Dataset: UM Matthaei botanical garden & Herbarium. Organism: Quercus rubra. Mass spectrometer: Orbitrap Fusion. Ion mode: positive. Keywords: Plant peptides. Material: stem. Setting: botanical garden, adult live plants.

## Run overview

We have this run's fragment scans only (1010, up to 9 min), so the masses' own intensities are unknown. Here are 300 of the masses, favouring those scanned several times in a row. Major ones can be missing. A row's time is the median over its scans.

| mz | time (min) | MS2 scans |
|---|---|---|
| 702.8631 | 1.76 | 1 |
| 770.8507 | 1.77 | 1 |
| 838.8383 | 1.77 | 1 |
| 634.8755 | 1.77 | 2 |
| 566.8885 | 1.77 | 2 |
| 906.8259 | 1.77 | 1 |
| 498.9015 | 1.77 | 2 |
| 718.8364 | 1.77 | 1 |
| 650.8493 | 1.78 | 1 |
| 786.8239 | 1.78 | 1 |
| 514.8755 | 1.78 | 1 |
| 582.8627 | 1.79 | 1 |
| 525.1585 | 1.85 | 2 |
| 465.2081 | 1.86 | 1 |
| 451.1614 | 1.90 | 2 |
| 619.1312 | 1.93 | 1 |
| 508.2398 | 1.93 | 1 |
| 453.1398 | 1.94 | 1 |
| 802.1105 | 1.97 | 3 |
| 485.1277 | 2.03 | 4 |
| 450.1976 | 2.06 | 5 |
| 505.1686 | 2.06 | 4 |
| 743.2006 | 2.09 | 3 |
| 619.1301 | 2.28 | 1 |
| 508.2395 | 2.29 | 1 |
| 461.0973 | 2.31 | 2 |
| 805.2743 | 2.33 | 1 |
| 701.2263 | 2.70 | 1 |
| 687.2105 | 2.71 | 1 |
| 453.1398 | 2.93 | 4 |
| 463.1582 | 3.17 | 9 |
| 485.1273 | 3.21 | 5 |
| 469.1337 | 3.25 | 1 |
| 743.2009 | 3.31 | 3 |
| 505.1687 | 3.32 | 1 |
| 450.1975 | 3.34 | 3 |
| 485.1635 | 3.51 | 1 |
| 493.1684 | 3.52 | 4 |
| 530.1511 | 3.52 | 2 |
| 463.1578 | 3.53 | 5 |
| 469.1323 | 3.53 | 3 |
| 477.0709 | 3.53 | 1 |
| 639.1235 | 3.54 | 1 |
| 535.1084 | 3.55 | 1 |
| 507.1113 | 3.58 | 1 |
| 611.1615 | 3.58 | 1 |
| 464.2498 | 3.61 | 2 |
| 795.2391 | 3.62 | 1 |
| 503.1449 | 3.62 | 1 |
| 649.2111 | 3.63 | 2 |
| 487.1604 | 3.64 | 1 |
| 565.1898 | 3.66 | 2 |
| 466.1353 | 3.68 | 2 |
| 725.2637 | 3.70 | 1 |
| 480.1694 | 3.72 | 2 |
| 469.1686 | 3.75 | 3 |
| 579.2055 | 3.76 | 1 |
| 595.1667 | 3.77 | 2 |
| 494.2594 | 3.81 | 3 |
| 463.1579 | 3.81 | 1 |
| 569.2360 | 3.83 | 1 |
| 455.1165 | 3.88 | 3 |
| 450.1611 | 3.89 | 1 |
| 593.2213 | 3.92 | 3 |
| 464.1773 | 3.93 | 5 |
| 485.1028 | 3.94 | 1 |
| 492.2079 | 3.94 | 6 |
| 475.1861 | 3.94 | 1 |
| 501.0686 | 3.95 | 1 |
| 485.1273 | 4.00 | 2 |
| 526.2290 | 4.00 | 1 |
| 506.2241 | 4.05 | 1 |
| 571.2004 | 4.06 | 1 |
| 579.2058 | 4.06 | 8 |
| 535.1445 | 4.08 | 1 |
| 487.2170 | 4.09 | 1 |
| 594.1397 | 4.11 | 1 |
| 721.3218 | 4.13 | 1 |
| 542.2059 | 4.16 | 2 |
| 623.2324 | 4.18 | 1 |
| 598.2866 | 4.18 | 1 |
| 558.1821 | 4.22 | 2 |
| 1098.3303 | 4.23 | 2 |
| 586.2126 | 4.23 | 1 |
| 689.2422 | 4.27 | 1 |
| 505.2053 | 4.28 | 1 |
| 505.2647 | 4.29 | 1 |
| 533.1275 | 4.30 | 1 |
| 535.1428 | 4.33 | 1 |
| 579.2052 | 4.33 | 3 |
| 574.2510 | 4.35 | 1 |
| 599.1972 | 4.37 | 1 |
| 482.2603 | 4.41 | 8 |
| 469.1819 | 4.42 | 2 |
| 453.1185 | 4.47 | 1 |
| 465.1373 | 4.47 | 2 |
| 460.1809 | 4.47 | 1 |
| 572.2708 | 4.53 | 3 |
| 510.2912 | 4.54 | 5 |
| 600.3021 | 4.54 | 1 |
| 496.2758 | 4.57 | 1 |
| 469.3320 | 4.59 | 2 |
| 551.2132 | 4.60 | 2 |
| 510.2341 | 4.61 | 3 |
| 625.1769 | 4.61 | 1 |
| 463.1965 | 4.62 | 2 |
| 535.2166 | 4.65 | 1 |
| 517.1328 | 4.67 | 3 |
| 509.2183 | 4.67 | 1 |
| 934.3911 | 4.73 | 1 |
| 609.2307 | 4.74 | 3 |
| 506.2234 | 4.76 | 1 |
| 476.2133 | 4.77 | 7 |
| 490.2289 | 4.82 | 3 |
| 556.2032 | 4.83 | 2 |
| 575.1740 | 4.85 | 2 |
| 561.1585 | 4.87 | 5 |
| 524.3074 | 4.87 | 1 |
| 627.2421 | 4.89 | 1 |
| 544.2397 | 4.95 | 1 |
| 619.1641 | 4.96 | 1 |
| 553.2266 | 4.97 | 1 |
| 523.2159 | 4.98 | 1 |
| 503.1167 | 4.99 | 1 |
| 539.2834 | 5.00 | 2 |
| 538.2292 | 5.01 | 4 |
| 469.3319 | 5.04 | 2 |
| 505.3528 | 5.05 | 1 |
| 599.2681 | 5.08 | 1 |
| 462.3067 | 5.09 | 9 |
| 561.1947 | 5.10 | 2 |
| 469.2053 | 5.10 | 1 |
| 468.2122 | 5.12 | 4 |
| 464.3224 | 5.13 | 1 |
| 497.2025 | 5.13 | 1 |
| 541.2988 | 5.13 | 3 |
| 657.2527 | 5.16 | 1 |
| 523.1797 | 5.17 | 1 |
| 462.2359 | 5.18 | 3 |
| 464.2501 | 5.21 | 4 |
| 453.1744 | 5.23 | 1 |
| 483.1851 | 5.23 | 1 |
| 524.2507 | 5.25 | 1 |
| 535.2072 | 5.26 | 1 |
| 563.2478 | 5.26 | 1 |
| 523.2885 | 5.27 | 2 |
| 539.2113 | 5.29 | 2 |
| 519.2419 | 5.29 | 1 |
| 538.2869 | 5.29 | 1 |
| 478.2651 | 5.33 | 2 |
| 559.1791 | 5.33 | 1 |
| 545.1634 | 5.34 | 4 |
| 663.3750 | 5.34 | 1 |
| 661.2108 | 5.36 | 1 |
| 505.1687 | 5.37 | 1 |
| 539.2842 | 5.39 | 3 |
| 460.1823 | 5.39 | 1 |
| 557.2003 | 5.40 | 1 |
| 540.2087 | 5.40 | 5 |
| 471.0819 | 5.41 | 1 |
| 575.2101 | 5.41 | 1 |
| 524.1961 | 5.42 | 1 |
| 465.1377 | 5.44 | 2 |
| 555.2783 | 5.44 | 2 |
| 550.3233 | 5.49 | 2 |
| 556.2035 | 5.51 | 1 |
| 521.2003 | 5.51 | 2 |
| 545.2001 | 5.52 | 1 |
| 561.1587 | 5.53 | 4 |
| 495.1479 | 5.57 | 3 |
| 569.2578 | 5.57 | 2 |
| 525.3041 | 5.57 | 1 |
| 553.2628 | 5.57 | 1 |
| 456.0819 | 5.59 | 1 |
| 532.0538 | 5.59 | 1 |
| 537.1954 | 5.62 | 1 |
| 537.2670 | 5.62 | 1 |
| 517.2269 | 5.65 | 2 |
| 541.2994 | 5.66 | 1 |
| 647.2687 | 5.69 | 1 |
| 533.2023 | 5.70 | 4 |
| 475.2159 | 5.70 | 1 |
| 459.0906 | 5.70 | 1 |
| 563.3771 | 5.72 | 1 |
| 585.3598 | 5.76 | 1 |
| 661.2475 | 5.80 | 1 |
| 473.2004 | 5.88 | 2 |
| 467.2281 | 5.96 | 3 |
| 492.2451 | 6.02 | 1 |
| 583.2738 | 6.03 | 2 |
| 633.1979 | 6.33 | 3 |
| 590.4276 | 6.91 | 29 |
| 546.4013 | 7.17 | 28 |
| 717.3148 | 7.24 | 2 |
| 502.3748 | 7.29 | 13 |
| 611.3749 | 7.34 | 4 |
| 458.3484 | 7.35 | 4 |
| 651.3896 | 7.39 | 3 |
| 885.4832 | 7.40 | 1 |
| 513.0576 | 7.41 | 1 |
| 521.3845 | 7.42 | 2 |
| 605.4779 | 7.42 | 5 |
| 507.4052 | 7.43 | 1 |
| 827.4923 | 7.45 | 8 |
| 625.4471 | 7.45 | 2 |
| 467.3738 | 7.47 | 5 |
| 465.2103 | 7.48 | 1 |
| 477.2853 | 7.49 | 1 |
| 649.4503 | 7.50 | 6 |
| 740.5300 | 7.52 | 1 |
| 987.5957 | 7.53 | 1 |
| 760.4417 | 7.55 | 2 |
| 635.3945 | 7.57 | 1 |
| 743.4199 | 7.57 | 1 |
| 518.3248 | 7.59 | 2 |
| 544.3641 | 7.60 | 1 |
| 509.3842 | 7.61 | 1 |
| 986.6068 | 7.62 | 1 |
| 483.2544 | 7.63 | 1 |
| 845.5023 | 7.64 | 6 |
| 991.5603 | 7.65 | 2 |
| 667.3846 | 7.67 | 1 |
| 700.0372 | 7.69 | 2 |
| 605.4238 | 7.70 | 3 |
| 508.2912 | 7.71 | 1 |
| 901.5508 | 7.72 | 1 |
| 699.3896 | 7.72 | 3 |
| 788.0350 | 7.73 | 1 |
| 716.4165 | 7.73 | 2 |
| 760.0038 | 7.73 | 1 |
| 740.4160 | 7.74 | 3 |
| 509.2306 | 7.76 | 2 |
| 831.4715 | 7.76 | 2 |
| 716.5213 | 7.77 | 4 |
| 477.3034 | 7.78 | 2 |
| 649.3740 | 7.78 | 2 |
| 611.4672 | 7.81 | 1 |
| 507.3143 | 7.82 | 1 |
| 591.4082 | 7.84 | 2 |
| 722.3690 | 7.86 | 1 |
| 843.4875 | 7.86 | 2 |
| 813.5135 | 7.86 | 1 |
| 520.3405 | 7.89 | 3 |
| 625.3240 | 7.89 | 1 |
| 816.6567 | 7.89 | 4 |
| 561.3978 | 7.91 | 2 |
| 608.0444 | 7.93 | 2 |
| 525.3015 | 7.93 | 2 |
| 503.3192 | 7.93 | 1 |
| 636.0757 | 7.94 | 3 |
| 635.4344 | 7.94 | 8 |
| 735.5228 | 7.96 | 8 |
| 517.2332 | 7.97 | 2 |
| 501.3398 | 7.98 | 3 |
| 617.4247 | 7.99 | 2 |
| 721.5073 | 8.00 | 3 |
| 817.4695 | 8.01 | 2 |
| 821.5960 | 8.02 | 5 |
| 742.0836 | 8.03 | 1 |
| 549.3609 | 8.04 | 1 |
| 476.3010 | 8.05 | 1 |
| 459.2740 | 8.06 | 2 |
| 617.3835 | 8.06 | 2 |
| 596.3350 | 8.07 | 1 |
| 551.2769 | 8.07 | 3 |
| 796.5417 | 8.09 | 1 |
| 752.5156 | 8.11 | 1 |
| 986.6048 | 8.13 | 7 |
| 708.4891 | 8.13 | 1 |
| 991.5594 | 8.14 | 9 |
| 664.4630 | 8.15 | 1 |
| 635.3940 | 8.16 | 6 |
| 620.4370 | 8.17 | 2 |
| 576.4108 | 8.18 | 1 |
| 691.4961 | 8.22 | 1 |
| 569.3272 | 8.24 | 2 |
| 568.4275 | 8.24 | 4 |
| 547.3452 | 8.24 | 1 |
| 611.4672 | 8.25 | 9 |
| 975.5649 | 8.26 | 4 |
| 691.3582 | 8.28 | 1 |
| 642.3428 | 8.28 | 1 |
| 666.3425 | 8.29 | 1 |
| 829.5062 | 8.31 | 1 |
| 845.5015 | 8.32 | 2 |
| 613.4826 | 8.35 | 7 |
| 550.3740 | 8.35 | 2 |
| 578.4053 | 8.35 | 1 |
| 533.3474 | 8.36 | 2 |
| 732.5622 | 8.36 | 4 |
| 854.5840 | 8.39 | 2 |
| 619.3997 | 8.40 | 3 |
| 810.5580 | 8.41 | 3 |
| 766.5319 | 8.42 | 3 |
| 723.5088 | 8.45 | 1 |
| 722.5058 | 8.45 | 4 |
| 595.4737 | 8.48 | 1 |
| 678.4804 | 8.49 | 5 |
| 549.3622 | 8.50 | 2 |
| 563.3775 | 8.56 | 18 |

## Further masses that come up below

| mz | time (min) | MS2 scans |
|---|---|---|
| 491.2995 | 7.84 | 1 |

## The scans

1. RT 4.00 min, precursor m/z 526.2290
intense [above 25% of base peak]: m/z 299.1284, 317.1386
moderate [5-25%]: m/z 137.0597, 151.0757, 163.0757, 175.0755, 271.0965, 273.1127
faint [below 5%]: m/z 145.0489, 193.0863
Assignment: [M+NH4]+ of C25H32O11; a weak lead is 4,7'-Epoxy-3'-methoxy-4',5,9,9'-lignanetetrol 9'-glucoside, COc1cc(C2Oc3c(O)cc(CCCO)cc3C2COC2OC(CO)C(O)C(O)C2O)ccc1O or something close to it. Likely class: 2-arylbenzofuran flavonoids.
Peak formulas, by exact mass:
137.0597: C8H9O2+
151.0757: C9H11O2+
163.0757: C10H11O2+
175.0755: C11H11O2+
271.0965: C16H15O4+
273.1127: C16H17O4+
299.1284: C18H19O4+
317.1386: C18H21O5+
Chance of each structure for C25H32O11 [M+NH4]+:
4,7'-Epoxy-3'-methoxy-4',5,9,9'-lignanetetrol 9'-glucoside, COc1cc(C2Oc3c(O)cc(CCCO)cc3C2COC2OC(CO)C(O)C(O)C2O)ccc1O 0.28
Massonianoside D, COc1cc(C2Oc3c(O)cc(CCCO)cc3C2CO)ccc1OC1OC(CO)C(O)C(O)C1O 0.04
other 0.68

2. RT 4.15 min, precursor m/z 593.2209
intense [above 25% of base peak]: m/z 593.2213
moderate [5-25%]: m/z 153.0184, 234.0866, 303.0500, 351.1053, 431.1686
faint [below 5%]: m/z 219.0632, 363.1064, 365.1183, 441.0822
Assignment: [M+Na]+ of C27H38O13; a weak lead is COc1cc(C(O)C(CO)Oc2c(OC)cc(CCCO)cc2OC)ccc1OC1OC(CO)C(O)C(O)C1O or something close to it. Likely class: Lignan glycosides.
Peak formulas, by exact mass:
153.0184: C7H5O4+
219.0632: C10H12NaO4+
234.0866: C11H15NaO4+•
303.0500: C15H11O7+
351.1053: C15H20NaO8+
431.1686: C21H28NaO8+
593.2213: C27H38NaO13+ (precursor)
Chance of each structure for C27H38O13 [M+Na]+:
COc1cc(C(O)C(CO)Oc2c(OC)cc(CCCO)cc2OC)ccc1OC1OC(CO)C(O)C(O)C1O 0.21
COc1cc(C(O)C(COC2OC(CO)C(O)C(O)C2O)Oc2c(OC)cc(CCCO)cc2OC)ccc1O (in silico) 0.05
other 0.74

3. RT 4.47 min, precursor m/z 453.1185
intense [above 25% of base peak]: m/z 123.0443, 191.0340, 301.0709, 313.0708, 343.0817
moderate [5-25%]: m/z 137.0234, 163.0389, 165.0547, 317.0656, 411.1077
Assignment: Tentatively Cinchonain-Ib, O=C1CC(c2ccc(O)c(O)c2)c2c(cc(O)c3c2OC(c2ccc(O)c(O)c2)C(O)C3)O1 (C24H20O9, [M+H]+). Likely class: Flavonoids.
Peak formulas, by exact mass:
123.0443: C7H7O2+
137.0234: C7H5O3+
163.0389: C9H7O3+
165.0547: C9H9O3+
191.0340: C10H7O4+
301.0709: C16H13O6+
313.0708: C17H13O6+
317.0656: C16H13O7+
343.0817: C18H15O7+
411.1077: C22H19O8+ loss of C2H2O
Chance of each structure for C24H20O9 [M+H]+:
Cinchonain-Ib, O=C1CC(c2ccc(O)c(O)c2)c2c(cc(O)c3c2OC(c2ccc(O)c(O)c2)C(O)C3)O1 0.67
cinchonain Id, O=C1CC(c2ccc(O)c(O)c2)c2c(O)cc3c(c2O1)CC(O)C(c1ccc(O)c(O)c1)O3 0.05
O=C1CC(c2ccc(O)c(O)c2)c2c(cc3c(c2O)CC(O)C(c2ccc(O)c(O)c2)O3)O1 0.04
other 0.24

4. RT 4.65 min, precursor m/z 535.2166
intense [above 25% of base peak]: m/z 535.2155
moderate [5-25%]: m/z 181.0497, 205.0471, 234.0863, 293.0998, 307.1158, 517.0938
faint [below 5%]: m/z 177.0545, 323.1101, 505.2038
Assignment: Tentatively COc1cc(C(O)C(CO)Oc2c(OC)cc(CCCO)cc2OC)cc(OC)c1OC(CO)CO (C25H36O11, [M+Na]+).
Peak formulas, by exact mass:
177.0545: C10H9O3+
181.0497: C9H9O4+
205.0471: C9H10NaO4+
234.0863: C11H15NaO4+•
293.0998: C13H18NaO6+
307.1158: C14H20NaO6+
323.1101: C14H20NaO7+
505.2038: C24H34NaO10+ loss of CH2O
535.2155: C25H36NaO11+ (precursor)
Chance of each structure for C25H36O11 [M+Na]+:
COc1cc(C(O)C(CO)Oc2c(OC)cc(CCCO)cc2OC)cc(OC)c1OC(CO)CO 0.68
other 0.32

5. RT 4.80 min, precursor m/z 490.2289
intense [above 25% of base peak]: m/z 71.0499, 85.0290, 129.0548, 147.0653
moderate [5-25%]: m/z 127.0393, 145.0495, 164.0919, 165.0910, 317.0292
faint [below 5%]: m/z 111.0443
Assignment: [M+NH4]+ of C22H32O11; a weak lead is Eugenol rutinoside, C=CCc1ccc(OC2OC(COC3OC(C)C(O)C(O)C3O)C(O)C(O)C2O)c(OC)c1 or something close to it.
Peak formulas, by exact mass:
71.0499: C4H7O+
85.0290: C4H5O2+
111.0443: C6H7O2+
127.0393: C6H7O3+
129.0548: C6H9O3+
145.0495: C6H9O4+
147.0653: C6H11O4+
164.0919: C6H14NO4+
165.0910: C10H13O2+
Chance of each structure for C22H32O11 [M+NH4]+:
Eugenol rutinoside, C=CCc1ccc(OC2OC(COC3OC(C)C(O)C(O)C3O)C(O)C(O)C2O)c(OC)c1 0.35
other 0.65

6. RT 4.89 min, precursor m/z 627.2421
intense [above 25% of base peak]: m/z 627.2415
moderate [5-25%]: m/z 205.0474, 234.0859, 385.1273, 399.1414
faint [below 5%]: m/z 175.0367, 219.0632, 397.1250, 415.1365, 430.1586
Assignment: [M+Na]+ of C31H40O12; a weak lead is COc1cc(C(O)C(CO)Oc2ccc(C(O)C(CO)Oc3c(OC)cc(CCCO)cc3OC)cc2OC)ccc1O or something close to it.
Peak formulas, by exact mass:
175.0367: C8H8NaO3+
205.0474: C9H10NaO4+
219.0632: C10H12NaO4+
234.0859: C11H15NaO4+•
397.1250: C20H22NaO7+
399.1414: C20H24NaO7+
415.1365: C20H24NaO8+
430.1586: C21H27NaO8+•
627.2415: C31H40NaO12+ (precursor)
Chance of each structure for C31H40O12 [M+Na]+:
COc1cc(C(O)C(CO)Oc2ccc(C(O)C(CO)Oc3c(OC)cc(CCCO)cc3OC)cc2OC)ccc1O 0.41
other 0.59

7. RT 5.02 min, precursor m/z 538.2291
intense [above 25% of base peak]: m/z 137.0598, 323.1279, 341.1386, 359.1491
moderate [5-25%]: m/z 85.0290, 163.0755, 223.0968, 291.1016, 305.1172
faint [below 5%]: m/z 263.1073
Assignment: [M+NH4]+ of C26H32O11; a weak lead is Matairesinoside, COc1cc(CC2COC(=O)C2Cc2ccc(OC3OC(CO)C(O)C(O)C3O)c(OC)c2)ccc1O or something close to it. Likely class: Lignan glycosides.
Peak formulas, by exact mass:
85.0290: C4H5O2+
137.0598: C8H9O2+
163.0755: C10H11O2+
223.0968: C12H15O4+
263.1073: C18H15O2+
291.1016: C19H15O3+
341.1386: C20H21O5+
359.1491: C20H23O6+

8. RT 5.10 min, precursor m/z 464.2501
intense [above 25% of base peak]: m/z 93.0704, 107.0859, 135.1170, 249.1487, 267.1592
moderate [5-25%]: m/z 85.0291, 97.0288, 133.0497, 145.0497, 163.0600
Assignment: Tentative: [(1S,5R)-6,6-Dimethylbicyclo[3.1.1]hept-2-en-2-yl]methyl 6-O-alpha-L-arabinopyranosyl-beta-D-glucopyranoside (C21H34O10, [M+NH4]+), CC1(C)C2CC=C(COC3OC(COC4OCC(O)C(O)C4O)C(O)C(O)C3O)C1C2, or a close isomer. Belongs to Lipids and lipid-like molecules / Prenol lipids.
Peak formulas, by exact mass:
85.0291: C4H5O2+
93.0704: C7H9+
97.0288: C5H5O2+
107.0859: C8H11+
133.0497: C5H9O4+
135.1170: C10H15+
145.0497: C6H9O4+
163.0600: C6H11O5+
249.1487: C15H21O3+
267.1592: C15H23O4+

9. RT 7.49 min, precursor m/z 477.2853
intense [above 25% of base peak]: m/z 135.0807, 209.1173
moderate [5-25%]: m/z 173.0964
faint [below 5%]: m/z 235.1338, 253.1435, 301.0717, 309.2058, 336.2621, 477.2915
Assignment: [M+H]+ of C27H40O7, probably CCCCOCCOCC(O)COc1ccc(C(C)(C)c2ccc(OCC(O)CO)cc2)cc1. Likely class: Benzene and substituted derivatives.
Peak formulas, by exact mass:
135.0807: C9H11O+
173.0964: C12H13O+
209.1173: C12H17O3+
Chance of each structure for C27H40O7 [M+H]+:
CCCCOCCOCC(O)COc1ccc(C(C)(C)c2ccc(OCC(O)CO)cc2)cc1 0.72
other 0.28

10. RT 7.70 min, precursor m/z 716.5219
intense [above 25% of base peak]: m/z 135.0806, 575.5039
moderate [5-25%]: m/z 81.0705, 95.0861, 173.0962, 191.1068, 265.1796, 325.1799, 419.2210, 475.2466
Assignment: [M+H]+ of PE 34:2, C39H74NO8P (rule-based lipid annotation).
Peak formulas, by exact mass:
81.0705: C6H9+
95.0861: C7H11+
135.0806: C9H11O+
173.0962: C12H13O+
191.1068: C12H15O2+
265.1796: C16H25O3+
325.1799: C21H25O3+
419.2210: C20H36O7P+
475.2466: C23H40O8P+
575.5039: C37H67O4+

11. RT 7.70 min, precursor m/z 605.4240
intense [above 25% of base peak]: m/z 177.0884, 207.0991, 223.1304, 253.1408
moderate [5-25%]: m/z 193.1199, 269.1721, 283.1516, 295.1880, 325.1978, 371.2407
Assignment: [M+Na]+ of C30H62O10; a weak lead is Polidocanol, CCCCCCCCCCCCOCCOCCOCCOCCOCCOCCOCCOCCOCCO or something close to it. This ion alone may not settle the call.
Peak formulas, by exact mass:
269.1721: C13H26NaO4+
371.2407: C18H36NaO6+

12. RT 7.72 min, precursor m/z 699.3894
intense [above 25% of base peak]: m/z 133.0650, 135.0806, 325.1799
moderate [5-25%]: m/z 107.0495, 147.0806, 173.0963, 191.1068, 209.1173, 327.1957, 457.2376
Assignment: [M+H]+ of C43H54O8; a weak lead is CCCCOCC(O)COc1ccc(C(C)(C)c2ccc(OCC(O)COc3ccc(C(C)(C)c4ccc(OCC5CO5)cc4)cc3)cc2)cc1 or something close to it. Likely class: Benzene and substituted derivatives.
Peak formulas, by exact mass:
107.0495: C7H7O+
133.0650: C9H9O+
135.0806: C9H11O+
147.0806: C10H11O+
173.0963: C12H13O+
191.1068: C12H15O2+
209.1173: C12H17O3+
325.1799: C21H25O3+
327.1957: C21H27O3+
457.2376: C30H33O4+
Chance of each structure for C43H54O8 [M+H]+:
CCCCOCC(O)COc1ccc(C(C)(C)c2ccc(OCC(O)COc3ccc(C(C)(C)c4ccc(OCC5CO5)cc4)cc3)cc2)cc1 0.40
CC(C)COCC(O)COc1ccc(C(C)(C)c2ccc(OCC(O)COc3ccc(C(C)(C)c4ccc(OCC5CO5)cc4)cc3)cc2)cc1 0.12
other 0.48

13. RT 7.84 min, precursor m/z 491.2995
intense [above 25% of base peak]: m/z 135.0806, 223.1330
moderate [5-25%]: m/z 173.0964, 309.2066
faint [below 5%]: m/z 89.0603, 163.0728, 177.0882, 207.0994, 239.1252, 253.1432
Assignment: [M+H]+ of C28H42O7, probably CCCCOCCOCC(O)COc1ccc(C(C)(C)c2ccc(OCC(O)COC)cc2)cc1. Likely class: Benzene and substituted derivatives.
Peak formulas, by exact mass:
135.0806: C9H11O+
173.0964: C12H13O+
223.1330: C13H19O3+
309.2066: C18H29O4+
Chance of each structure for C28H42O7 [M+H]+:
CCCCOCCOCC(O)COc1ccc(C(C)(C)c2ccc(OCC(O)COC)cc2)cc1 0.76
other 0.24

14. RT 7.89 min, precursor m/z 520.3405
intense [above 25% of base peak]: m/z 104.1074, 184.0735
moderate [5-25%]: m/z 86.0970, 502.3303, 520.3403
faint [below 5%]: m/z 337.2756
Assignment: [M+H]+ of LPC 18:2, C26H50NO7P (rule-based lipid annotation).
Peak formulas, by exact mass:
86.0970: C5H12N+
104.1074: C5H14NO+
184.0735: C5H15NO4P+
502.3303: C26H49NO6P+ loss of H2O
520.3403: C26H51NO7P+ (precursor)

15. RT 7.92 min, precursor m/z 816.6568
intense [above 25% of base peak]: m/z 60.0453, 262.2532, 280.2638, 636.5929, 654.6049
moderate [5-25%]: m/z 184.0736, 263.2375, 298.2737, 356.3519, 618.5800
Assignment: Tentatively the lipid HexCer 40:1;O4 (C46H89NO10, [M+H]+).
Peak formulas, by exact mass:
60.0453: C2H6NO+
262.2532: C18H32N+
263.2375: C18H31O+
280.2638: C18H34NO+
298.2737: C18H36NO2+
356.3519: C22H46NO2+
618.5800: C40H76NO3+
636.5929: C40H78NO4+
654.6049: C40H80NO5+

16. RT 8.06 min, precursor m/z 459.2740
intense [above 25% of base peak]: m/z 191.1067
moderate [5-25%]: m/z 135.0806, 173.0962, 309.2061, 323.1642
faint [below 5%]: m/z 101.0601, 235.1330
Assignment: [M+H]+ of C27H38O6, probably CCCCOCCOCC(O)COc1ccc(C(C)(C)c2ccc(OCC3CO3)cc2)cc1. Likely class: Benzene and substituted derivatives.
Peak formulas, by exact mass:
135.0806: C9H11O+
173.0962: C12H13O+
191.1067: C12H15O2+
309.2061: C18H29O4+
Chance of each structure for C27H38O6 [M+H]+:
CCCCOCCOCC(O)COc1ccc(C(C)(C)c2ccc(OCC3CO3)cc2)cc1 0.71
other 0.29

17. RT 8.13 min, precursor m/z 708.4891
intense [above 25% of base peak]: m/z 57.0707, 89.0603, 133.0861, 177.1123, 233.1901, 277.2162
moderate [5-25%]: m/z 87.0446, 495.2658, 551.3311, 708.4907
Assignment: Tentatively Octoxynol-11, CC(C)(C)CC(C)(C)c1ccc(OCCOCCOCCOCCOCCOCCOCCOCCOCCOCCOCCO)cc1 (C36H66O12, [M+NH4]+).
Peak formulas, by exact mass:
57.0707: C4H9+
87.0446: C4H7O2+
89.0603: C4H9O2+
133.0861: C6H13O3+
177.1123: C8H17O4+
233.1901: C16H25O+
277.2162: C18H29O2+
708.4907: C36H70NO12+ (precursor)
Chance of each structure for C36H66O12 [M+NH4]+:
Octoxynol-11, CC(C)(C)CC(C)(C)c1ccc(OCCOCCOCCOCCOCCOCCOCCOCCOCCOCCOCCO)cc1 0.57
CCCCCCCCc1ccc(OCCOCCOCCOCCOCCOCCOCCOCCOCCOCCOCCO)cc1 0.08
other 0.35

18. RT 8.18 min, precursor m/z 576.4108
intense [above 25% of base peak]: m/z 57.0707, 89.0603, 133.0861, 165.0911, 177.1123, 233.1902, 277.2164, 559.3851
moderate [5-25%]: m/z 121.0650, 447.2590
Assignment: Tentatively Anapoe-X-114, CC(C)(C)CC(C)(C)c1ccc(OCCOCCOCCOCCOCCOCCOCCOCCO)cc1 (C30H54O9, [M+NH4]+).
Peak formulas, by exact mass:
57.0707: C4H9+
89.0603: C4H9O2+
121.0650: C8H9O+
133.0861: C6H13O3+
165.0911: C10H13O2+
177.1123: C8H17O4+
233.1902: C16H25O+
277.2164: C18H29O2+
447.2590: C22H39O9+
559.3851: C30H55O9+ loss of NH3
Chance of each structure for C30H54O9 [M+NH4]+:
Anapoe-X-114, CC(C)(C)CC(C)(C)c1ccc(OCCOCCOCCOCCOCCOCCOCCOCCO)cc1 0.54
CCCCCCCCc1ccc(OCCOCCOCCOCCOCCOCCOCCOCCO)cc1 0.11
other 0.35

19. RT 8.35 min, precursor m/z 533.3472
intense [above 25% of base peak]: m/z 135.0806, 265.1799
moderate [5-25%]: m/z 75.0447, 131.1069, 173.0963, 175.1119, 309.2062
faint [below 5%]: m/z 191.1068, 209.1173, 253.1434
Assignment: [M+H]+ of C31H48O7, probably CCCCOCCOCC(O)COc1ccc(C(C)(C)c2ccc(OCC(O)COCCCC)cc2)cc1. Likely class: Benzene and substituted derivatives.
Peak formulas, by exact mass:
75.0447: C3H7O2+
131.1069: C7H15O2+
135.0806: C9H11O+
173.0963: C12H13O+
175.1119: C12H15O+
191.1068: C12H15O2+
253.1434: C14H21O4+
265.1799: C16H25O3+
309.2062: C18H29O4+
Chance of each structure for C31H48O7 [M+H]+:
CCCCOCCOCC(O)COc1ccc(C(C)(C)c2ccc(OCC(O)COCCCC)cc2)cc1 0.74
other 0.26

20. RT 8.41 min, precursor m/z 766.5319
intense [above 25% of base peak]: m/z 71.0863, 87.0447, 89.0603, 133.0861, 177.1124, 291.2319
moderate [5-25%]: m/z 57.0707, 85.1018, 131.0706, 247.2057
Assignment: [M+NH4]+ of C39H72O13; a weak lead is CCCCCCCCCc1ccc(OCCOCCOCCOCCOCCOCCOCCOCCOCCOCCOCCOCCO)cc1 or something close to it.
Peak formulas, by exact mass:
57.0707: C4H9+
71.0863: C5H11+
85.1018: C6H13+
87.0447: C4H7O2+
89.0603: C4H9O2+
131.0706: C6H11O3+
133.0861: C6H13O3+
177.1124: C8H17O4+
247.2057: C17H27O+
291.2319: C19H31O2+
Chance of each structure for C39H72O13 [M+NH4]+:
CCCCCCCCCc1ccc(OCCOCCOCCOCCOCCOCCOCCOCCOCCOCCOCCOCCO)cc1 0.33
CCCCCCC(C)(C)c1ccc(OCCOCCOCCOCCOCCOCCOCCOCCOCCOCCOCCOCCO)cc1 0.04
other 0.63

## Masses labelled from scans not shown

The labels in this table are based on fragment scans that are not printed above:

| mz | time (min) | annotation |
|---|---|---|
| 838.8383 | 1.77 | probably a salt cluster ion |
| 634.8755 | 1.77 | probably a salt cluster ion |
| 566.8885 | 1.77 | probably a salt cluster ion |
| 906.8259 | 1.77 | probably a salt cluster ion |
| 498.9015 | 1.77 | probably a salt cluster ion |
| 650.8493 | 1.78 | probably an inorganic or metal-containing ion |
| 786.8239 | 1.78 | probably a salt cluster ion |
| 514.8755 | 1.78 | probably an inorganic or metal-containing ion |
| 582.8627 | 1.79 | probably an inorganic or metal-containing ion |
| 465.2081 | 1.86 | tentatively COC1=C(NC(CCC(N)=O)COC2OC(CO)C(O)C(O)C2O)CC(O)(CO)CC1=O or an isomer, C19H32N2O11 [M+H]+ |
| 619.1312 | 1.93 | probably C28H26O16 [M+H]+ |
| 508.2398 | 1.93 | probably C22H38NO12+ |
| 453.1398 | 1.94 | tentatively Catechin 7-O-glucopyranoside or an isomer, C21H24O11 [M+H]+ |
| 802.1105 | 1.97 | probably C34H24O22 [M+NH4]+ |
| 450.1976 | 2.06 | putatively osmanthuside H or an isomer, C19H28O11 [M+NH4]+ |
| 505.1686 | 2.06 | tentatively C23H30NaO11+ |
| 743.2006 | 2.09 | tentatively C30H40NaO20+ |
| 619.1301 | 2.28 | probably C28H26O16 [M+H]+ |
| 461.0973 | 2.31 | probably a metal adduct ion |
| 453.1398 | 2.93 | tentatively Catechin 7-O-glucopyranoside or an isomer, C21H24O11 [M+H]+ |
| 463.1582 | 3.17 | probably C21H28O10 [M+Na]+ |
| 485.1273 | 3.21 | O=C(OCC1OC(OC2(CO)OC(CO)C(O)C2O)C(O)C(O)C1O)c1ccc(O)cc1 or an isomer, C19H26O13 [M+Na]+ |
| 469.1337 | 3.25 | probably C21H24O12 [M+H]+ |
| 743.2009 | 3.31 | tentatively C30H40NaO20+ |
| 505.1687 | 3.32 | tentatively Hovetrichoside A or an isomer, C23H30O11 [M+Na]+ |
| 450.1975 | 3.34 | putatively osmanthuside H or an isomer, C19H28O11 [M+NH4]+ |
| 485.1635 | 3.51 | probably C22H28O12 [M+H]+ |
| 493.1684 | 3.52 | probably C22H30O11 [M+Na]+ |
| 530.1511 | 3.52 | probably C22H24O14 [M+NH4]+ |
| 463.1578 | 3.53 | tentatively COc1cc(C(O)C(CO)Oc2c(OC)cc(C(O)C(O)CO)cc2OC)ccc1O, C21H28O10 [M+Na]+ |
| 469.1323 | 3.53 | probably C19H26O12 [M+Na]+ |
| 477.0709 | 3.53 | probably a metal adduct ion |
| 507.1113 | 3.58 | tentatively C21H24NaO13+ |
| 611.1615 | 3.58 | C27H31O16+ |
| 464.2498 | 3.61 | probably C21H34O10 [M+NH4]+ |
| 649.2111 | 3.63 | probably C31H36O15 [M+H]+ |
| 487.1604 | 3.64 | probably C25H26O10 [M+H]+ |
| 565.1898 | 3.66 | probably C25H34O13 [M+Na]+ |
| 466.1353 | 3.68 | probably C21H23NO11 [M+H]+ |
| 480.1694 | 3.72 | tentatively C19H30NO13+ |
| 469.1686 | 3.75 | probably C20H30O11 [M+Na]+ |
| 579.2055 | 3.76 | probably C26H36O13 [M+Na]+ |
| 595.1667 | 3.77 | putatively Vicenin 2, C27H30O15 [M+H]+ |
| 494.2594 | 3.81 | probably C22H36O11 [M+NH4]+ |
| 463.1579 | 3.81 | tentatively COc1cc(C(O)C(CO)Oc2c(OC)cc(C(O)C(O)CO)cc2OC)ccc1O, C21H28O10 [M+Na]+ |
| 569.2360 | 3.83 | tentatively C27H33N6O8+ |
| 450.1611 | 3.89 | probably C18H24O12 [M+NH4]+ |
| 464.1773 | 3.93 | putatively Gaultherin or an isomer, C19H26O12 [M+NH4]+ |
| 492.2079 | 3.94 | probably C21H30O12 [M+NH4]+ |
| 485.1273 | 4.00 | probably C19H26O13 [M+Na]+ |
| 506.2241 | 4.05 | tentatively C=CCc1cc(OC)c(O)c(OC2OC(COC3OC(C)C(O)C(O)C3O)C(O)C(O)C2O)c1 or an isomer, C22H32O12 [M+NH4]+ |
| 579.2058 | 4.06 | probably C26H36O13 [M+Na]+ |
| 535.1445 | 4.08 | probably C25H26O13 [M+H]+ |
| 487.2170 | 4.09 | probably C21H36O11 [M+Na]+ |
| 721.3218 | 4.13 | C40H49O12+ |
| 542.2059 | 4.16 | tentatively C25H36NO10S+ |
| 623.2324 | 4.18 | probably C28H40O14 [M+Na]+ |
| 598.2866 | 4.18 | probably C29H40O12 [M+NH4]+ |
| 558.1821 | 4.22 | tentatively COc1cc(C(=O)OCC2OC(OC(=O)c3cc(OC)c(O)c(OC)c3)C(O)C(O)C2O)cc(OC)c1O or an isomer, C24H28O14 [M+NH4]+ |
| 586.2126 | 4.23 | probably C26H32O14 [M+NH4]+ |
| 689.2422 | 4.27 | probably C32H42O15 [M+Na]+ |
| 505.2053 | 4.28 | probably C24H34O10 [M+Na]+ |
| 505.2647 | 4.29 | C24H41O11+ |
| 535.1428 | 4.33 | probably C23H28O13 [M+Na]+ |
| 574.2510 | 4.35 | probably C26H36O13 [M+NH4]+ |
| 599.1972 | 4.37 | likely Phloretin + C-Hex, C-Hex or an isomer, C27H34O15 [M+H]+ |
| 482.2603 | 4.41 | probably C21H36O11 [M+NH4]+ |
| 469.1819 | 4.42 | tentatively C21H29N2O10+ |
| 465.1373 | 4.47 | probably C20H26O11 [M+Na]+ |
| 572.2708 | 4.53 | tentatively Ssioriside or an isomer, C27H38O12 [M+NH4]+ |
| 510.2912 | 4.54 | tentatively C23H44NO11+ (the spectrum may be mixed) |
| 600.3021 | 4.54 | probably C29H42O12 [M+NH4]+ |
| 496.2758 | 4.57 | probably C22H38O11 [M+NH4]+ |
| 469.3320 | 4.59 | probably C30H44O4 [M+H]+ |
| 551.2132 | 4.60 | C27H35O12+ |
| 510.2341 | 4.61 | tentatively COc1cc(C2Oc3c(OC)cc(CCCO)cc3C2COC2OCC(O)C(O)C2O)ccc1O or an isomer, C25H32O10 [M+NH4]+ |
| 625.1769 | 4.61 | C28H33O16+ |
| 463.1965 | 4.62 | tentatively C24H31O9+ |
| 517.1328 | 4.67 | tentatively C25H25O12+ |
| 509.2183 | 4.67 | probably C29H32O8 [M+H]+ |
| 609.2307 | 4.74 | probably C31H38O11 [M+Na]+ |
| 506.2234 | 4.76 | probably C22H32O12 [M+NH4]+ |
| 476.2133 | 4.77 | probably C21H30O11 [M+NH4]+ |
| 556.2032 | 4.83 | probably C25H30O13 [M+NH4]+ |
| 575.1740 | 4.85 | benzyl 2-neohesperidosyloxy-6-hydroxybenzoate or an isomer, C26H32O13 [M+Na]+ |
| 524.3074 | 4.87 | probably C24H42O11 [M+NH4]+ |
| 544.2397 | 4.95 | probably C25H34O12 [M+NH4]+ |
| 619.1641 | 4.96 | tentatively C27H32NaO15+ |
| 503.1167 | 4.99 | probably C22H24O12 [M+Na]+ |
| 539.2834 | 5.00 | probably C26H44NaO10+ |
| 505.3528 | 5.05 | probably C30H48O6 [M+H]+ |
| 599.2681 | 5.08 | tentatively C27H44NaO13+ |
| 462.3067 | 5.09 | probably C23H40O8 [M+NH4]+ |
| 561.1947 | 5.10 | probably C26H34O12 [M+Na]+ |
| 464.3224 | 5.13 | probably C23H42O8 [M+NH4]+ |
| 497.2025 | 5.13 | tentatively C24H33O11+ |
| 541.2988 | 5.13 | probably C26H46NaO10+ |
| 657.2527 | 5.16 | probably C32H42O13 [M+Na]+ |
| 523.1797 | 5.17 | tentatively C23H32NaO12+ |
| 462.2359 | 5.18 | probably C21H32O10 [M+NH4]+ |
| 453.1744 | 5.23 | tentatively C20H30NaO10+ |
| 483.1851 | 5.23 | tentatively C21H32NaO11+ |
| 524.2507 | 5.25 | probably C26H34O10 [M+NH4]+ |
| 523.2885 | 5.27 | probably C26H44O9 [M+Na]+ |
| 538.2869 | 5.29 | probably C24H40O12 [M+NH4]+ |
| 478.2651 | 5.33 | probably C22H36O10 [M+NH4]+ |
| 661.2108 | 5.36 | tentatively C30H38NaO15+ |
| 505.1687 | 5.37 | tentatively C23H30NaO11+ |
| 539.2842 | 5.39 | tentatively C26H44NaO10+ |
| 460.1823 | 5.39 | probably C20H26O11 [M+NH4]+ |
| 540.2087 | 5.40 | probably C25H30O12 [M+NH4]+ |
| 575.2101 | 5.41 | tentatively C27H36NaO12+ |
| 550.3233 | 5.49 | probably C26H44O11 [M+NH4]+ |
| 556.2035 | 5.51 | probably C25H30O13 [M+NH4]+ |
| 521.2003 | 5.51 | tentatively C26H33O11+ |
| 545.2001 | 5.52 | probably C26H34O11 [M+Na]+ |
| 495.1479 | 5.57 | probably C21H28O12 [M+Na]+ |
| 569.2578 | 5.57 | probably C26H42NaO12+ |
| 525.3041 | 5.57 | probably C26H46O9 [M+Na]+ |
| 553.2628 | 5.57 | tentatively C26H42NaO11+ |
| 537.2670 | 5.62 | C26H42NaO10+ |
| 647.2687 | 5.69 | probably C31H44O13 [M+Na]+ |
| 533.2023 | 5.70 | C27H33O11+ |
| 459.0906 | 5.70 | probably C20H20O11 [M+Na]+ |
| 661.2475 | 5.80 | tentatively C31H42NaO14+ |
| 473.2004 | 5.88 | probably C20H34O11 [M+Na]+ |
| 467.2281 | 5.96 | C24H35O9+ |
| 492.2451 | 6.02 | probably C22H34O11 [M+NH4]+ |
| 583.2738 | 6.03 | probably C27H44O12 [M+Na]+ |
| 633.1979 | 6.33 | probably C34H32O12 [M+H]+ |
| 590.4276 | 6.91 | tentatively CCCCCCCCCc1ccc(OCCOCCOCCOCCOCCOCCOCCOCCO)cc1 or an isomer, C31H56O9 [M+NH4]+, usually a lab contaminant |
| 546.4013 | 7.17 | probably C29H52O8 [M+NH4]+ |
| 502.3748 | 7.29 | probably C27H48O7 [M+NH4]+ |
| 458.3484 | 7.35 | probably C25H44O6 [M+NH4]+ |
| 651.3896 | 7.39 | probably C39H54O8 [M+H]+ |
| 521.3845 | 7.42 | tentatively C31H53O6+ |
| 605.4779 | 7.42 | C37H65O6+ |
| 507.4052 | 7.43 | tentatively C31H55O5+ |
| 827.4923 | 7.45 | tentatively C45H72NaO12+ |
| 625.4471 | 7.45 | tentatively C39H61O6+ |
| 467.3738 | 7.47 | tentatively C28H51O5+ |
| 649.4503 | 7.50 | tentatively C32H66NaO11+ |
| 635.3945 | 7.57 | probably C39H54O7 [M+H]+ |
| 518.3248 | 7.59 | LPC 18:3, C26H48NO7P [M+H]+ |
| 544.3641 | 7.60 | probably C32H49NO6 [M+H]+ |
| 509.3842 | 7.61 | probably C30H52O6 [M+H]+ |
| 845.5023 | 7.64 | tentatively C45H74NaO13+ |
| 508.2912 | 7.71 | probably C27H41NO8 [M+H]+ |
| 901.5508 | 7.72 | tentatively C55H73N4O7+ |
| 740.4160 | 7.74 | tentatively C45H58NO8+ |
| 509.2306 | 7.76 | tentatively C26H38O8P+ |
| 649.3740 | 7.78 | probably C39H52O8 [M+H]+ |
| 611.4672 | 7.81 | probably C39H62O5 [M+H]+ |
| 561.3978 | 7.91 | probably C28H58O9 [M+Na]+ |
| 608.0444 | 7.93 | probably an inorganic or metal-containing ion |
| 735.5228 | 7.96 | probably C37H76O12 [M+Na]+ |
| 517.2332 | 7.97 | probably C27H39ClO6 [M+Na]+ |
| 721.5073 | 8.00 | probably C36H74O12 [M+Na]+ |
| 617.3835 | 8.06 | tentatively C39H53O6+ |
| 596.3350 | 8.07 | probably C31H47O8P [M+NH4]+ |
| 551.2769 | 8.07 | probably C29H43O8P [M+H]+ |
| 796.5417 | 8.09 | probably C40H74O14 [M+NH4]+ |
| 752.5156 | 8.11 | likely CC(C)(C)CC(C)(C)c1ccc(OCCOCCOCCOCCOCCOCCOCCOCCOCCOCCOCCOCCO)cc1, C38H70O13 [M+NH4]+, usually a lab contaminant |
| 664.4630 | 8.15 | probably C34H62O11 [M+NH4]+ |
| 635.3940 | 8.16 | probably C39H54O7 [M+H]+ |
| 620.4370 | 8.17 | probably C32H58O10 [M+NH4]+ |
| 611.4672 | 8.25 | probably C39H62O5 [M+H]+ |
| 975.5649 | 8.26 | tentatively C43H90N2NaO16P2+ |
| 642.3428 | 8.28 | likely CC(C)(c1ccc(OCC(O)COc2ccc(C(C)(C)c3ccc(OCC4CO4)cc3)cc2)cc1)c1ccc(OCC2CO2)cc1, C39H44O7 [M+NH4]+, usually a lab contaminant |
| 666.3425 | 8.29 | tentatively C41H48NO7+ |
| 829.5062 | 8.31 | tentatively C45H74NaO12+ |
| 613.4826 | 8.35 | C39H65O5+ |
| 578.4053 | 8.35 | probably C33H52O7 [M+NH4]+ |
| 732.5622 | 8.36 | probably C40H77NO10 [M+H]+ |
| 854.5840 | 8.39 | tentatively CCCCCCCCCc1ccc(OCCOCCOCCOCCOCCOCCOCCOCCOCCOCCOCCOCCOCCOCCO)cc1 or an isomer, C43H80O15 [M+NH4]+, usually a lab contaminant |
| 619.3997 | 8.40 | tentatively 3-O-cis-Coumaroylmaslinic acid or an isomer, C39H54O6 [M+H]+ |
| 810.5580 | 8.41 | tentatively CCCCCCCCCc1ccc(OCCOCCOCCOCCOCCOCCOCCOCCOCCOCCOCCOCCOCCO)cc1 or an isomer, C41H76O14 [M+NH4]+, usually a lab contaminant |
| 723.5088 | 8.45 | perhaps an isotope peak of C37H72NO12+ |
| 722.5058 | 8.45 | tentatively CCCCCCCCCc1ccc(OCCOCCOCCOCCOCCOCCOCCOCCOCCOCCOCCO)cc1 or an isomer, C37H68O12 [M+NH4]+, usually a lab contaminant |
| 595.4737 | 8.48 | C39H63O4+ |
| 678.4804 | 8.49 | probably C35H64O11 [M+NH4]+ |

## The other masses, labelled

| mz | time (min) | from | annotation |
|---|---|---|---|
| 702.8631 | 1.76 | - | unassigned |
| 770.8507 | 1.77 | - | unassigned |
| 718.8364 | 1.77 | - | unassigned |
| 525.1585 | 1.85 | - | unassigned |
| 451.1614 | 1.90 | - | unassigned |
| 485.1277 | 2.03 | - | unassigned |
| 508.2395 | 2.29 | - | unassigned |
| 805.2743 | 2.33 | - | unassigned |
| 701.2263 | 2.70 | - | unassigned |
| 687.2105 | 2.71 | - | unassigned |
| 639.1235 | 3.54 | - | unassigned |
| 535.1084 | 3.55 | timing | probably [M+Na]+ of the molecule that gives 530.1511 (C22H24O14) |
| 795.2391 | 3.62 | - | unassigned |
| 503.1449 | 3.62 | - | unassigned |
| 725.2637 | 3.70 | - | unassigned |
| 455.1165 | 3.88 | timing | probably [M+Na]+ of the molecule that gives 450.1611 (C18H24O12) |
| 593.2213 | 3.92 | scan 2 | tentatively COc1cc(C(O)C(CO)Oc2c(OC)cc(CCCO)cc2OC)ccc1OC1OC(CO)C(O)C(O)C1O or an isomer, C27H38O13 [M+Na]+ |
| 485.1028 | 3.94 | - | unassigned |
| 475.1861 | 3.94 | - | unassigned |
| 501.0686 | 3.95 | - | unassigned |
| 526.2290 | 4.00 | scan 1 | tentatively 4,7'-Epoxy-3'-methoxy-4',5,9,9'-lignanetetrol 9'-glucoside or an isomer, C25H32O11 [M+NH4]+ |
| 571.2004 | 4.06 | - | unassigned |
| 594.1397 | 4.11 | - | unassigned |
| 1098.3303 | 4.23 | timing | probably [2M+NH4]+ of the molecule that gives 558.1821 (C24H28O14) |
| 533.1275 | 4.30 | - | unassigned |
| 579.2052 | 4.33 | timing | probably [M+Na]+ of the molecule that gives 574.2510 (C26H36O13) |
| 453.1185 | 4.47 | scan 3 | tentatively Cinchonain-Ib, C24H20O9 [M+H]+ |
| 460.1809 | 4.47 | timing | probably [M+NH4]+ of the molecule that gives 465.1373 (C20H26O11) |
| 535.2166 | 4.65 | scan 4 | tentatively COc1cc(C(O)C(CO)Oc2c(OC)cc(CCCO)cc2OC)cc(OC)c1OC(CO)CO, C25H36O11 [M+Na]+ |
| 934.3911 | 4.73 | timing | probably [2M+NH4]+ of the molecule that gives 476.2133 (C21H30O11) |
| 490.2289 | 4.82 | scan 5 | tentatively Eugenol rutinoside or an isomer, C22H32O11 [M+NH4]+ |
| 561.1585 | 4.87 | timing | probably [M+Na]+ of the molecule that gives 556.2032 (C25H30O13) |
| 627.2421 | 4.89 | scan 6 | tentatively COc1cc(C(O)C(CO)Oc2ccc(C(O)C(CO)Oc3c(OC)cc(CCCO)cc3OC)cc2OC)ccc1O or an isomer, C31H40O12 [M+Na]+ |
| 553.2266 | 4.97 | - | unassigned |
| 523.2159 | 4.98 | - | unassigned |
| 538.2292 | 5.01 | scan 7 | tentatively Matairesinoside or an isomer, C26H32O11 [M+NH4]+ |
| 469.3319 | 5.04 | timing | probably [M+H-2H2O]+ of the molecule that gives 505.3528 (C30H48O6) |
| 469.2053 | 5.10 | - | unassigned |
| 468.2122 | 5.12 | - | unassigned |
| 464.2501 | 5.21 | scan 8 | tentatively [(1S,5R)-6,6-Dimethylbicyclo[3.1.1]hept-2-en-2-yl]methyl 6-O-alpha-L-arabinopyranosyl-beta-D-glucopyranoside or an isomer, C21H34O10 [M+NH4]+ |
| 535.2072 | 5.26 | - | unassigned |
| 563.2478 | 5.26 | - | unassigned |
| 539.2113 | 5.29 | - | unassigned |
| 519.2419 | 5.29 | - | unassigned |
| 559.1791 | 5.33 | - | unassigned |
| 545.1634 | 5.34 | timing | probably [M+Na]+ of the molecule that gives 540.2087 (C25H30O12) |
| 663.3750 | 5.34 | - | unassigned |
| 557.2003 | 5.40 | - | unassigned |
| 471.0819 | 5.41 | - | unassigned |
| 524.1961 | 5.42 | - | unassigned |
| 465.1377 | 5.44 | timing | probably [M+Na]+ of the molecule that gives 460.1823 (C20H26O11) |
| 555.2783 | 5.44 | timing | probably [M+Na]+ of the molecule that gives 550.3233 (C26H44O11) |
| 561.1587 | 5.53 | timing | probably [M+Na]+ of the molecule that gives 556.2035 (C25H30O13) |
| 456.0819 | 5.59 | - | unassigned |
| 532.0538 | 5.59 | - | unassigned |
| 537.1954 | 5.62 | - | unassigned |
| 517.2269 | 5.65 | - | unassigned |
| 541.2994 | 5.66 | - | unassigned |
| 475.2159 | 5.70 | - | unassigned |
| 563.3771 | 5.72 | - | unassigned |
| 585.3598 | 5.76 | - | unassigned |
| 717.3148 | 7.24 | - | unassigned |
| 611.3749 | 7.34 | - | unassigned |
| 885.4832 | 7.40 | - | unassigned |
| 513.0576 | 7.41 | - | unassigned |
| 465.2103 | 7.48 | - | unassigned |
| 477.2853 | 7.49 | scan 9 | likely CCCCOCCOCC(O)COc1ccc(C(C)(C)c2ccc(OCC(O)CO)cc2)cc1, C27H40O7 [M+H]+, usually a lab contaminant |
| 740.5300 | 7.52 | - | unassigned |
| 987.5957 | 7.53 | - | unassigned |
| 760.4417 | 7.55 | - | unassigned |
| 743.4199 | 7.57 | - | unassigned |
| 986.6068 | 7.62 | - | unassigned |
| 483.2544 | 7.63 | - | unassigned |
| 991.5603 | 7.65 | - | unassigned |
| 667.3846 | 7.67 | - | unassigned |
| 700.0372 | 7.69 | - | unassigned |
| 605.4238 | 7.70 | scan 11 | tentatively Polidocanol or an isomer, C30H62O10 [M+Na]+, usually a lab contaminant |
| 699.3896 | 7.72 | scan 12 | tentatively CCCCOCC(O)COc1ccc(C(C)(C)c2ccc(OCC(O)COc3ccc(C(C)(C)c4ccc(OCC5CO5)cc4)cc3)cc2)cc1 or an isomer, C43H54O8 [M+H]+ |
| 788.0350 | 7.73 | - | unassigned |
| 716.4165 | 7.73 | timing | probably [M+NH4]+ of the molecule that gives 699.3896 (C43H54O8) |
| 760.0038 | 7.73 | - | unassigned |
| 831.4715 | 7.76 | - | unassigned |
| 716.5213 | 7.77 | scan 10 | PE 34:2, C39H74NO8P [M+H]+ |
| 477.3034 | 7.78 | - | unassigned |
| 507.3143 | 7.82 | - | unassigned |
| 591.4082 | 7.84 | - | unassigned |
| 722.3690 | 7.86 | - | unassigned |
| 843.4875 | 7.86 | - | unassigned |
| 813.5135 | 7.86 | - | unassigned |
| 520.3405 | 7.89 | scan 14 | LPC 18:2, C26H50NO7P [M+H]+ |
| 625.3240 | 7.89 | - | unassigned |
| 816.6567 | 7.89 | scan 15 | tentatively HexCer 40:1;O4, C46H89NO10 [M+H]+ |
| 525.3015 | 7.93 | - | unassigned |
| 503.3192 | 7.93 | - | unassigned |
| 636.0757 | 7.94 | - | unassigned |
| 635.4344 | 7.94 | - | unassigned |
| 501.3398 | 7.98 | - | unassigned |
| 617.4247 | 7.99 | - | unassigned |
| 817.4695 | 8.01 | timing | probably [M+K]+ of the molecule that gives 796.5417 (C40H74O14) |
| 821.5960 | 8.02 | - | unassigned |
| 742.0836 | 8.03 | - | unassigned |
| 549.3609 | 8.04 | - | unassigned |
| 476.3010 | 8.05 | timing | probably [M+NH4]+ of the molecule that gives 459.2740 (C27H38O6), usually a lab contaminant |
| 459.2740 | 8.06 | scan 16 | likely CCCCOCCOCC(O)COc1ccc(C(C)(C)c2ccc(OCC3CO3)cc2)cc1, C27H38O6 [M+H]+, usually a lab contaminant |
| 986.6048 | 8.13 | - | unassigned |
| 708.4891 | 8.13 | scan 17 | tentatively Octoxynol-11, C36H66O12 [M+NH4]+, usually a lab contaminant |
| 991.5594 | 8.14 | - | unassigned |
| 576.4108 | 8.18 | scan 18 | tentatively Anapoe-X-114, C30H54O9 [M+NH4]+, usually a lab contaminant |
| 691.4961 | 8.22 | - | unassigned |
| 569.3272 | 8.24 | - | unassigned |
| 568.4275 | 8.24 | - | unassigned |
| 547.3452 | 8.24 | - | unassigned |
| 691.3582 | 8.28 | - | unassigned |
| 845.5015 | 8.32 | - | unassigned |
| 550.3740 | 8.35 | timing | probably [M+NH4]+ of the molecule that gives 533.3474 (C31H48O7), usually a lab contaminant |
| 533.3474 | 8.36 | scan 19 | likely CCCCOCCOCC(O)COc1ccc(C(C)(C)c2ccc(OCC(O)COCCCC)cc2)cc1, C31H48O7 [M+H]+, usually a lab contaminant |
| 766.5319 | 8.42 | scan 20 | tentatively CCCCCCCCCc1ccc(OCCOCCOCCOCCOCCOCCOCCOCCOCCOCCOCCOCCO)cc1 or an isomer, C39H72O13 [M+NH4]+, usually a lab contaminant |
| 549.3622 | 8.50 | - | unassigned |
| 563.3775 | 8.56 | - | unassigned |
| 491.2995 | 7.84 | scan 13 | likely CCCCOCCOCC(O)COc1ccc(C(C)(C)c2ccc(OCC(O)COC)cc2)cc1, C28H42O7 [M+H]+ |

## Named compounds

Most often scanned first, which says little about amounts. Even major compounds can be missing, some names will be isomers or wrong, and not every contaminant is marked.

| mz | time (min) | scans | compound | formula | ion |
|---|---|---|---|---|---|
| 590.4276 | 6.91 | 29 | tentatively CCCCCCCCCc1ccc(OCCOCCOCCOCCOCCOCCOCCOCCO)cc1 or an isomer, usually a lab contaminant | C31H56O9 | [M+NH4]+ |
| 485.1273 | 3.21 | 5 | O=C(OCC1OC(OC2(CO)OC(CO)C(O)C2O)C(O)C(O)C1O)c1ccc(O)cc1 or an isomer | C19H26O13 | [M+Na]+ |
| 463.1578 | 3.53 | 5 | tentatively COc1cc(C(O)C(CO)Oc2c(OC)cc(C(O)C(O)CO)cc2OC)ccc1O | C21H28O10 | [M+Na]+ |
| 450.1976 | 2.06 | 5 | putatively osmanthuside H or an isomer | C19H28O11 | [M+NH4]+ |
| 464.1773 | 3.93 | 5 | putatively Gaultherin or an isomer | C19H26O12 | [M+NH4]+ |
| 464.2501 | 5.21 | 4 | tentatively [(1S,5R)-6,6-Dimethylbicyclo[3.1.1]hept-2-en-2-yl]methyl 6-O-alpha-L-arabinopyranosyl-beta-D-glucopyranoside or an isomer | C21H34O10 | [M+NH4]+ |
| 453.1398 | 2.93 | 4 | tentatively Catechin 7-O-glucopyranoside or an isomer | C21H24O11 | [M+H]+ |
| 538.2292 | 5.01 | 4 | tentatively Matairesinoside or an isomer | C26H32O11 | [M+NH4]+ |
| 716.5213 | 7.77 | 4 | PE 34:2 | C39H74NO8P | [M+H]+ |
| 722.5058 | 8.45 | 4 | tentatively CCCCCCCCCc1ccc(OCCOCCOCCOCCOCCOCCOCCOCCOCCOCCOCCO)cc1 or an isomer, usually a lab contaminant | C37H68O12 | [M+NH4]+ |
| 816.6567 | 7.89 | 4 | tentatively HexCer 40:1;O4 | C46H89NO10 | [M+H]+ |
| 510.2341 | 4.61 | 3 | tentatively COc1cc(C2Oc3c(OC)cc(CCCO)cc3C2COC2OCC(O)C(O)C2O)ccc1O or an isomer | C25H32O10 | [M+NH4]+ |
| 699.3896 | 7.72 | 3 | tentatively CCCCOCC(O)COc1ccc(C(C)(C)c2ccc(OCC(O)COc3ccc(C(C)(C)c4ccc(OCC5CO5)cc4)cc3)cc2)cc1 or an isomer | C43H54O8 | [M+H]+ |
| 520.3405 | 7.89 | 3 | LPC 18:2 | C26H50NO7P | [M+H]+ |
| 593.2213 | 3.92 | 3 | tentatively COc1cc(C(O)C(CO)Oc2c(OC)cc(CCCO)cc2OC)ccc1OC1OC(CO)C(O)C(O)C1O or an isomer | C27H38O13 | [M+Na]+ |
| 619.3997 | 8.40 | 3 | tentatively 3-O-cis-Coumaroylmaslinic acid or an isomer | C39H54O6 | [M+H]+ |
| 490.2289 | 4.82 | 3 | tentatively Eugenol rutinoside or an isomer | C22H32O11 | [M+NH4]+ |
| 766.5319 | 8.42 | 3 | tentatively CCCCCCCCCc1ccc(OCCOCCOCCOCCOCCOCCOCCOCCOCCOCCOCCOCCO)cc1 or an isomer, usually a lab contaminant | C39H72O13 | [M+NH4]+ |
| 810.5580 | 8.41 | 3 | tentatively CCCCCCCCCc1ccc(OCCOCCOCCOCCOCCOCCOCCOCCOCCOCCOCCOCCOCCO)cc1 or an isomer, usually a lab contaminant | C41H76O14 | [M+NH4]+ |
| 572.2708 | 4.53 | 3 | tentatively Ssioriside or an isomer | C27H38O12 | [M+NH4]+ |
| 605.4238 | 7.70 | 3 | tentatively Polidocanol or an isomer, usually a lab contaminant | C30H62O10 | [M+Na]+ |
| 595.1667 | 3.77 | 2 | putatively Vicenin 2 | C27H30O15 | [M+H]+ |
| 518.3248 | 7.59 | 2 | LPC 18:3 | C26H48NO7P | [M+H]+ |
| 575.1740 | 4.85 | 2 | benzyl 2-neohesperidosyloxy-6-hydroxybenzoate or an isomer | C26H32O13 | [M+Na]+ |
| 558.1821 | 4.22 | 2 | tentatively COc1cc(C(=O)OCC2OC(OC(=O)c3cc(OC)c(O)c(OC)c3)C(O)C(O)C2O)cc(OC)c1O or an isomer | C24H28O14 | [M+NH4]+ |
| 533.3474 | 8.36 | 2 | likely CCCCOCCOCC(O)COc1ccc(C(C)(C)c2ccc(OCC(O)COCCCC)cc2)cc1, usually a lab contaminant | C31H48O7 | [M+H]+ |
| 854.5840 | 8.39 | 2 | tentatively CCCCCCCCCc1ccc(OCCOCCOCCOCCOCCOCCOCCOCCOCCOCCOCCOCCOCCOCCO)cc1 or an isomer, usually a lab contaminant | C43H80O15 | [M+NH4]+ |
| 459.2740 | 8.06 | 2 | likely CCCCOCCOCC(O)COc1ccc(C(C)(C)c2ccc(OCC3CO3)cc2)cc1, usually a lab contaminant | C27H38O6 | [M+H]+ |
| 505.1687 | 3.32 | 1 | tentatively Hovetrichoside A or an isomer | C23H30O11 | [M+Na]+ |
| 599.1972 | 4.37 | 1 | likely Phloretin + C-Hex, C-Hex or an isomer | C27H34O15 | [M+H]+ |
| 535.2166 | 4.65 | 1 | tentatively COc1cc(C(O)C(CO)Oc2c(OC)cc(CCCO)cc2OC)cc(OC)c1OC(CO)CO | C25H36O11 | [M+Na]+ |
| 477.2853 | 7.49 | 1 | likely CCCCOCCOCC(O)COc1ccc(C(C)(C)c2ccc(OCC(O)CO)cc2)cc1, usually a lab contaminant | C27H40O7 | [M+H]+ |
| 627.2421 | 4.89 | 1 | tentatively COc1cc(C(O)C(CO)Oc2ccc(C(O)C(CO)Oc3c(OC)cc(CCCO)cc3OC)cc2OC)ccc1O or an isomer | C31H40O12 | [M+Na]+ |
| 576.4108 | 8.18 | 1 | tentatively Anapoe-X-114, usually a lab contaminant | C30H54O9 | [M+NH4]+ |
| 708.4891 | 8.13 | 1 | tentatively Octoxynol-11, usually a lab contaminant | C36H66O12 | [M+NH4]+ |
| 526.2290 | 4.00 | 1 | tentatively 4,7'-Epoxy-3'-methoxy-4',5,9,9'-lignanetetrol 9'-glucoside or an isomer | C25H32O11 | [M+NH4]+ |
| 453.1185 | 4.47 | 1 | tentatively Cinchonain-Ib | C24H20O9 | [M+H]+ |
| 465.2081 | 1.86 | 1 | tentatively COC1=C(NC(CCC(N)=O)COC2OC(CO)C(O)C(O)C2O)CC(O)(CO)CC1=O or an isomer | C19H32N2O11 | [M+H]+ |
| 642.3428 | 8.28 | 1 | likely CC(C)(c1ccc(OCC(O)COc2ccc(C(C)(C)c3ccc(OCC4CO4)cc3)cc2)cc1)c1ccc(OCC2CO2)cc1, usually a lab contaminant | C39H44O7 | [M+NH4]+ |
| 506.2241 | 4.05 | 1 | tentatively C=CCc1cc(OC)c(O)c(OC2OC(COC3OC(C)C(O)C(O)C3O)C(O)C(O)C2O)c1 or an isomer | C22H32O12 | [M+NH4]+ |
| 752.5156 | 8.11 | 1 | likely CC(C)(C)CC(C)(C)c1ccc(OCCOCCOCCOCCOCCOCCOCCOCCOCCOCCOCCOCCO)cc1, usually a lab contaminant | C38H70O13 | [M+NH4]+ |
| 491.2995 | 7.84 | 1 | likely CCCCOCCOCC(O)COc1ccc(C(C)(C)c2ccc(OCC(O)COC)cc2)cc1 | C28H42O7 | [M+H]+ |